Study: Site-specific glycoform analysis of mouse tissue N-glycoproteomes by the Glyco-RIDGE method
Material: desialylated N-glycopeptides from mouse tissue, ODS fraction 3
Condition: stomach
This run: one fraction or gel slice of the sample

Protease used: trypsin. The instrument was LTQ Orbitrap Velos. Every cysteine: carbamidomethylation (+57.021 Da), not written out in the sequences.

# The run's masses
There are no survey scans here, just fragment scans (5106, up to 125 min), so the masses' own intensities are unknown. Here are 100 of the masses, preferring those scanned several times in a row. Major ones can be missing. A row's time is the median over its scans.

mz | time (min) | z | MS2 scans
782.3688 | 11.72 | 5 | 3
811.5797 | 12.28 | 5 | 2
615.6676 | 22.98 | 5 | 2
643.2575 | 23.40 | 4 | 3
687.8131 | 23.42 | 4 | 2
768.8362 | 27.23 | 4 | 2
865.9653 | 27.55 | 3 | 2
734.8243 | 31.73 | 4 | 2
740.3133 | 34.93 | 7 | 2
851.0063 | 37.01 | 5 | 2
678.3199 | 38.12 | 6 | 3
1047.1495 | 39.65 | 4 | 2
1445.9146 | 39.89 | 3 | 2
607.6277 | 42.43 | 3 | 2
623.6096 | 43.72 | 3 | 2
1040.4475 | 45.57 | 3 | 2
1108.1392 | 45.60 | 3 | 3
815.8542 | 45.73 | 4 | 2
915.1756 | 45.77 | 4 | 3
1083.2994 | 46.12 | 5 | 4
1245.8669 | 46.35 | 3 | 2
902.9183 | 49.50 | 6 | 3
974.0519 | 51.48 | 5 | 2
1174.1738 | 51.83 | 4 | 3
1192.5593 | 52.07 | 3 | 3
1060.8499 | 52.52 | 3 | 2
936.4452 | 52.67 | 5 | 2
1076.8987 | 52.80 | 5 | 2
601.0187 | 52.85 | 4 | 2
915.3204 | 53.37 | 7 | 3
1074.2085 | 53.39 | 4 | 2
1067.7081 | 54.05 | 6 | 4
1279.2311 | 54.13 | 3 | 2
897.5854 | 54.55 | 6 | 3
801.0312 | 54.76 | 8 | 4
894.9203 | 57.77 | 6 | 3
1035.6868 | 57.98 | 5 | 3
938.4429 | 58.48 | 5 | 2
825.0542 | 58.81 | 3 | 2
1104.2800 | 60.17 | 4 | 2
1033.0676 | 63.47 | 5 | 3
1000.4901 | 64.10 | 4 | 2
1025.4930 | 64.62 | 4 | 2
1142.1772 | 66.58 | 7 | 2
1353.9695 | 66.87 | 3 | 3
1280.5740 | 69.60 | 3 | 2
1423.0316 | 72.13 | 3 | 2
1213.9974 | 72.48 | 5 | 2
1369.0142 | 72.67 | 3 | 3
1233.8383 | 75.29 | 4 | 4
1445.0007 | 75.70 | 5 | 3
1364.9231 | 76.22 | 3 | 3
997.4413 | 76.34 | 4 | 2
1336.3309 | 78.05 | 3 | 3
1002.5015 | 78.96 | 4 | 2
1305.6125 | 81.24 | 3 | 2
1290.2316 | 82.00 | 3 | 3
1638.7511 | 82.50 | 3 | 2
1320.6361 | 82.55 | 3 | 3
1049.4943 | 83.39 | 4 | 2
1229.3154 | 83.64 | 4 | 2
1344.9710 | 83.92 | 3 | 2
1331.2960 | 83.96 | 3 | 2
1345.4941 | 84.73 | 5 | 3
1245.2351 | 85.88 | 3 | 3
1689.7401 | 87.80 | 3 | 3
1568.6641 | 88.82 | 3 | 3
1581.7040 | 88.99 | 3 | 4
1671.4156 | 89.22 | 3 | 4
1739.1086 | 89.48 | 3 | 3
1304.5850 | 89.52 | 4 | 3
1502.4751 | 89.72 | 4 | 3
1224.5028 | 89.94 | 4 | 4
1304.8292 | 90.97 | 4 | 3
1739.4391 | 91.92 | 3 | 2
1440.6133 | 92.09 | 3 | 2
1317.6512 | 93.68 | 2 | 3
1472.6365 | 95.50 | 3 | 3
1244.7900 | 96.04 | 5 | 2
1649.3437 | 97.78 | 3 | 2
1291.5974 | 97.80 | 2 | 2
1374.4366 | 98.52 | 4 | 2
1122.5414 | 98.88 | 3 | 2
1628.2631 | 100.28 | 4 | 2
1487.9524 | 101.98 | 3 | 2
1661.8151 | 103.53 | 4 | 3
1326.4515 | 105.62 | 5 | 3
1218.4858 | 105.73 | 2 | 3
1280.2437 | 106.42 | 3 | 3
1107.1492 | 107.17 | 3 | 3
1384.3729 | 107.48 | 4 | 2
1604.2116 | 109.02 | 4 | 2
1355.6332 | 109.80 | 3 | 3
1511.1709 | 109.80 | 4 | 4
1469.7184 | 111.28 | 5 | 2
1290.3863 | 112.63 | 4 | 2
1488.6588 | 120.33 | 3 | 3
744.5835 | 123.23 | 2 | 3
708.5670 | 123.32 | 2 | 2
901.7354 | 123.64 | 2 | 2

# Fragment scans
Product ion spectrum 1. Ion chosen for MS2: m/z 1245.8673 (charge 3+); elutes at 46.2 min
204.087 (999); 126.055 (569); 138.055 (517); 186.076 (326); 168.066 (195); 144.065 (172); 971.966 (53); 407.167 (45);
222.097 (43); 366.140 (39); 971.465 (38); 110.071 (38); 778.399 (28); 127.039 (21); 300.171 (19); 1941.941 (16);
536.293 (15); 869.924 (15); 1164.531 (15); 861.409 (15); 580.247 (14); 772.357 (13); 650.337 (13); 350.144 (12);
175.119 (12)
Fragment annotation: y1 +R (175.119), y5 (580.247), b2 +LW (300.171), b4 +VH (536.293), b5 +N (650.337), b7 +GA (778.399), oxonium HexNAc fragment (138.055), oxonium HexNAc fragment (144.065), oxonium HexNAc-2H2O (168.066), oxonium HexNAc-H2O (186.076), oxonium HexNAc (204.087), oxonium HexHexNAc (366.140), Y0^2 (869.924), Y1^2 (971.465), Y1 (1941.941), imm H (110.071), Y1^2 isotope (971.966)
Interpretation: LWVHNGAPVNASASCR carrying about 1997 Da of N-glycan of unsettled composition (prob. 90%)

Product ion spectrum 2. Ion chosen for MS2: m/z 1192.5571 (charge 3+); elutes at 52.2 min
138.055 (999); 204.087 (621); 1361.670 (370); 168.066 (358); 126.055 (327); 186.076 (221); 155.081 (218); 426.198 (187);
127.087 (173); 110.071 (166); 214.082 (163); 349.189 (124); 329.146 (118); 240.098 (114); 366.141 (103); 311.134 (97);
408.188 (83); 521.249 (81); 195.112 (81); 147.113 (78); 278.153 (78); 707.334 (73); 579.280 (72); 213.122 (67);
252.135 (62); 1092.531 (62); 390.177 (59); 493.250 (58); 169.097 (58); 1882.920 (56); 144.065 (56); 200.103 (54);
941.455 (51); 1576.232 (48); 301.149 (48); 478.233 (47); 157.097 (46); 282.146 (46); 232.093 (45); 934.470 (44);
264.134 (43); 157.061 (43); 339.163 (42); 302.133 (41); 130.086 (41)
Fragment annotation: y1 +K (147.113), y2 +M (278.153), y3 +A (349.189), y4 +E (478.233), y5 +T (579.280), y9 (934.470), y11 +GT (1092.531), y14 +PAT (1361.670), y19^2 (941.455), b3 +SSG (232.093), b4 +P (329.146), b5 +P (426.198), b8 +PPS (707.334), y1-17 (130.086), b2-18 (157.061), b3-18 (214.082), b4-18 (311.134), b5-18 (408.188), a4 (301.149), int. AAG (200.103), int. GPP (252.135), int. PPS-18 (264.134), int. PPS (282.146), int. TEA (302.133), int. SGPP (339.163), int. PASQH (521.249), imm H (110.071)
Interpretation: SSGPPPPSGSSGSEAAAGAAAPASQHPATGTGAVQTEAMK (prob. 90%)

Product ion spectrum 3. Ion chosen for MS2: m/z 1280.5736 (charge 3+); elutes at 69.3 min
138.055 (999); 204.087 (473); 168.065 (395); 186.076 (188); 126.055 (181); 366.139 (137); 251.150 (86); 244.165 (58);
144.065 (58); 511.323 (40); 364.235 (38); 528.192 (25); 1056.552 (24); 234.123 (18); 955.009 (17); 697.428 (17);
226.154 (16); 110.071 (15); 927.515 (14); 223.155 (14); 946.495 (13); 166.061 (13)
Fragment annotation: y2 +PK (244.165), y5 +GPL (511.323), y7 +SV (697.428), y9 +TE (927.515), b2 +LH (251.150), b3 +I (364.235), y2-18 (226.154), a2 (223.155), oxonium HexNAc fragment (138.055), oxonium HexNAc fragment (144.065), oxonium HexNAc-2H2O (168.065), oxonium HexNAc-H2O (186.076), oxonium HexNAc (204.087), oxonium HexHexNAc (366.139), oxonium Hex2HexNAc (528.192), Y0^2 (955.009), Y1^2 (1056.552), imm H (110.071)
Interpretation: LHINYNNLTESVGPLPK plus an N-glycan near 1931 Da; its composition is open (prob. 90%)

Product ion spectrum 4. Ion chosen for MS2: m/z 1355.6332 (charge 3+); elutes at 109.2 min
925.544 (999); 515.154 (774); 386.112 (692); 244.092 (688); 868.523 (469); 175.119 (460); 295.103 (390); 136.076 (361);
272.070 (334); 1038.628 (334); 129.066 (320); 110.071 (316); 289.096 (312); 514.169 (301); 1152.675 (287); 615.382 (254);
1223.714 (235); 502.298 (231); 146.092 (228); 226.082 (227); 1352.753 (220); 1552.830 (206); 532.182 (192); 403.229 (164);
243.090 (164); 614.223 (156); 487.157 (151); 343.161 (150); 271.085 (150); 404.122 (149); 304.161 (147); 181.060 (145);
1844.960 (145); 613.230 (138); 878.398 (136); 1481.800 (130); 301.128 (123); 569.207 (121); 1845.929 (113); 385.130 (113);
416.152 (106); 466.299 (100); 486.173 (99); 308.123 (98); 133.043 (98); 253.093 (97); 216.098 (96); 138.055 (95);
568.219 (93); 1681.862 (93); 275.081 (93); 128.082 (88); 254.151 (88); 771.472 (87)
Fragment annotation: y1 +R (175.119), y2 +E (304.161), y3 +V (403.229), y4 +V (502.298), y5 +I (615.382), y7 +GV (771.472), y8 +P (868.523), y9 +G (925.544), y10 +L (1038.628), y11 +N (1152.675), y12 +A (1223.714), y13 +E (1352.753), y14 +E (1481.800), y15 +A (1552.830), y16 +E (1681.862), b2 +QC (289.096), b4 +NE (532.182), b2-18 (271.085), b2-17 (272.070), b3-18 (385.130), b3-17 (386.112), b4-18 (514.169), b4-17 (515.154), b5-17 (614.223), int. NE-28 (216.098), int. NE-18 (226.082), int. NE (244.092), int. DH (253.093), int. PGV (254.151), int. CN (275.081), int. HY (301.128), int. SGY (308.123), int. NEV (343.161), int. CNE (404.122), int. PGVIV (466.299), imm H (110.071), imm C(cam) (133.043), imm Y (136.076)
Interpretation: QCNEVESGYYFTTLDHYIYEAEEANLGPGVIVVER (prob. 99%)

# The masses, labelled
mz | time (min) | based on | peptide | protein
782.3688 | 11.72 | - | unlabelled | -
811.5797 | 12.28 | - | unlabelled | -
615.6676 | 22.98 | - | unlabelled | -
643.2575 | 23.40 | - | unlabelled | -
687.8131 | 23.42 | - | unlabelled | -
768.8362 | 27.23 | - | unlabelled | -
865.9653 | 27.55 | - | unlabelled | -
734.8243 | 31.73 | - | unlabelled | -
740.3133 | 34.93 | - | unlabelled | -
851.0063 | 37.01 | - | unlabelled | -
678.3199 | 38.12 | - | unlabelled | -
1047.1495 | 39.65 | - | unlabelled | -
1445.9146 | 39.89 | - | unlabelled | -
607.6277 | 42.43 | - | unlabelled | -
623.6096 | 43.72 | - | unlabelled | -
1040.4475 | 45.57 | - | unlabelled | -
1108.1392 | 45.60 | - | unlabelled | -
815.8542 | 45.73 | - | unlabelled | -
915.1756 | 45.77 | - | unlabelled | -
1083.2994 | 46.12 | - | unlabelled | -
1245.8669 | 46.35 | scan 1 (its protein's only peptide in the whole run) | LWVHNGAPVNASASCR carrying about 1997 Da of N-glycan of unsettled composition | Sema4b (rests on one peptide)
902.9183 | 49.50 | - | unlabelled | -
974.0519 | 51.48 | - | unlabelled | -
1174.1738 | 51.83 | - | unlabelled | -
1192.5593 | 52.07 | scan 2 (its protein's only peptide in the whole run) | SSGPPPPSGSSGSEAAAGAAAPASQHPATGTGAVQTEAMK | Caprin1 (rests on one peptide)
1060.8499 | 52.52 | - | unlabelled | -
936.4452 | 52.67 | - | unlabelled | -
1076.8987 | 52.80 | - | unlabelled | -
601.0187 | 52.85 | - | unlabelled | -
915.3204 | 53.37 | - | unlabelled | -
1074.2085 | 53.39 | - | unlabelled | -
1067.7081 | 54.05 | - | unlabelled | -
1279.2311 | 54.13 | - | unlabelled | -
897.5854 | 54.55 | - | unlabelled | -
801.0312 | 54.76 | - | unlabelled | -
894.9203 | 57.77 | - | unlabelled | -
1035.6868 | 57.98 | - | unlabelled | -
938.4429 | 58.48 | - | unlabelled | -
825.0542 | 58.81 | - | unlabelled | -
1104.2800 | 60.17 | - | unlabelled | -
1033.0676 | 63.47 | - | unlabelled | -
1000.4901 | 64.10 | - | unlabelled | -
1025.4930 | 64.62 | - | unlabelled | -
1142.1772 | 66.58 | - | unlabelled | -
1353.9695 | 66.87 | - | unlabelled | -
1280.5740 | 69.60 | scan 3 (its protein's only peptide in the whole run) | LHINYNNLTESVGPLPK plus an N-glycan near 1931 Da; its composition is open | Lum (rests on one peptide)
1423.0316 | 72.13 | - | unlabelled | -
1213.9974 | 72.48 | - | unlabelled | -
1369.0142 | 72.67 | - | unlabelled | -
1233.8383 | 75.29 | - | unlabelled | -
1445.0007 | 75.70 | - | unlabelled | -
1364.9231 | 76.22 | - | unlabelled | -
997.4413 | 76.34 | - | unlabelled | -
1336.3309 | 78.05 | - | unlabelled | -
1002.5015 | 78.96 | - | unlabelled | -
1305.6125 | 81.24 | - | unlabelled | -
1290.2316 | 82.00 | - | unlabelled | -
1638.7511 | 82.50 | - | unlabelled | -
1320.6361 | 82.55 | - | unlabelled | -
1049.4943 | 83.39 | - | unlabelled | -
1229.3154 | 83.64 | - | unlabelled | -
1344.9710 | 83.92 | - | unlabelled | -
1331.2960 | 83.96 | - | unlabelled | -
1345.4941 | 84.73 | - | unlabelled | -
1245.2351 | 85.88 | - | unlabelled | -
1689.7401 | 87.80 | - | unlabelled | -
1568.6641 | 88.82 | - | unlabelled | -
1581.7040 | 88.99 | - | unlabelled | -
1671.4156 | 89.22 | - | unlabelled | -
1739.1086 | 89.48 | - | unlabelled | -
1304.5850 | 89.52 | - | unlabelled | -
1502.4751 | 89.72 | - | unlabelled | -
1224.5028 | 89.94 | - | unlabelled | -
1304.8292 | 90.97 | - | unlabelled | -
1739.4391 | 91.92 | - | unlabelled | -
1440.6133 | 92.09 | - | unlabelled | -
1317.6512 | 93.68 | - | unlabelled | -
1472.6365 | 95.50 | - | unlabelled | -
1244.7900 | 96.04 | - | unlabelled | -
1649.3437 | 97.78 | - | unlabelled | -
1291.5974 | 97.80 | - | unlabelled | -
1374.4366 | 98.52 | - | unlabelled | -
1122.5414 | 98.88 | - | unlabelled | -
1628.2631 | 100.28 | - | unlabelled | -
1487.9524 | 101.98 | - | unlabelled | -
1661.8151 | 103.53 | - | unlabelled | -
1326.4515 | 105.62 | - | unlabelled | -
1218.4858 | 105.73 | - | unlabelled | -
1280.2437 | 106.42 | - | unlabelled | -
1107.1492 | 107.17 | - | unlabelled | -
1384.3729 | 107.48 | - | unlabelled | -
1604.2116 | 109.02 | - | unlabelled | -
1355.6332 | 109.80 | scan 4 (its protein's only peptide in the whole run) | QCNEVESGYYFTTLDHYIYEAEEANLGPGVIVVER | Lamb1 (rests on one peptide)
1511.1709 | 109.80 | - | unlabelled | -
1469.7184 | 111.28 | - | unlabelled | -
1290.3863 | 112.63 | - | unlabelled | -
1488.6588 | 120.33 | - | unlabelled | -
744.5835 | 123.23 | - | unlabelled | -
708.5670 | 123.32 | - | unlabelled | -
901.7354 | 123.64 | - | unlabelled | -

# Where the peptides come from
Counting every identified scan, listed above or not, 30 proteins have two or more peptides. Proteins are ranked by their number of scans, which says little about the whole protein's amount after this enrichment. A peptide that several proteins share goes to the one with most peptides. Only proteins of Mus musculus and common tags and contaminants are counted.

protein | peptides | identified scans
Filamin-A (Flna, Q8BTM8) | 14 | 23
Collagen alpha-1(VI) chain (Col6a1, Q04857) | 11 | 20
Collagen alpha-2(VI) chain (Col6a2, Q02788) | 6 | 20
Keratin, type II cytoskeletal 1 (Krt1, P04104), a common contaminant | 2 | 20
Repetin (Rptn, P97347) | 7 | 16
Basement membrane-specific heparan sulfate proteoglycan core protein (Hspg2, E9PZ16) | 5 | 16
Laminin subunit alpha-4 (Lama4, P97927) | 5 | 12
Truncated profilaggrin/filaggrin flaky tail mutant form (Flg, C1KG51), a common contaminant | 6 | 11
Laminin subunit alpha-5 (Lama5, Q61001) | 3 | 11
Laminin subunit gamma-1 (Lamc1, P02468) | 3 | 11
Aspartyl/asparaginyl beta-hydroxylase (Asph, Q8BSY0) | 3 | 9
Cathepsin D (Ctsd, P18242) | 2 | 9
Nicastrin (Ncstn, P57716) | 4 | 8
Collagen alpha-1(III) chain (Col3a1, P08121) | 2 | 8
Splicing factor, proline- and glutamine-rich (Sfpq, Q8VIJ6) | 2 | 8
Hypoxia up-regulated protein 1 (Hyou1, Q9JKR6) | 2 | 7
Prenylcysteine oxidase 1 (Pcyox1, Q9CQF9) | 2 | 5
Filamin-C (Flnc, Q8VHX6) | 4 | 4
Collagen alpha-5(VI) chain (Col6a5, A6H584) | 2 | 4
Collagen alpha-1(I) chain (Col1a1, P11087) | 2 | 4
Cytochrome c, somatic (Cycs, P62897) | 3 | 3
Rho GTPase-activating protein 17 (Arhgap17, Q3UIA2) | 2 | 3
Collagen alpha-1(XII) chain (Col12a1, Q60847) | 2 | 2
Vesicular integral-membrane protein VIP36 (Lman2, Q9DBH5) | 2 | 2
Clusterin (Clu, Q06890) | 2 | 2
Laminin subunit beta-2 (Lamb2, Q61292) | 2 | 2
Adenylyl cyclase-associated protein 1 (Cap1, P40124) | 2 | 2
Collagen alpha-2(I) chain (Col1a2, Q01149) | 2 | 2
Collagen alpha-3(VI) chain (Col6a3, E9PWQ3) | 2 | 2
Hornerin (Hrnr, F8WJ23), a common contaminant | 2 | 2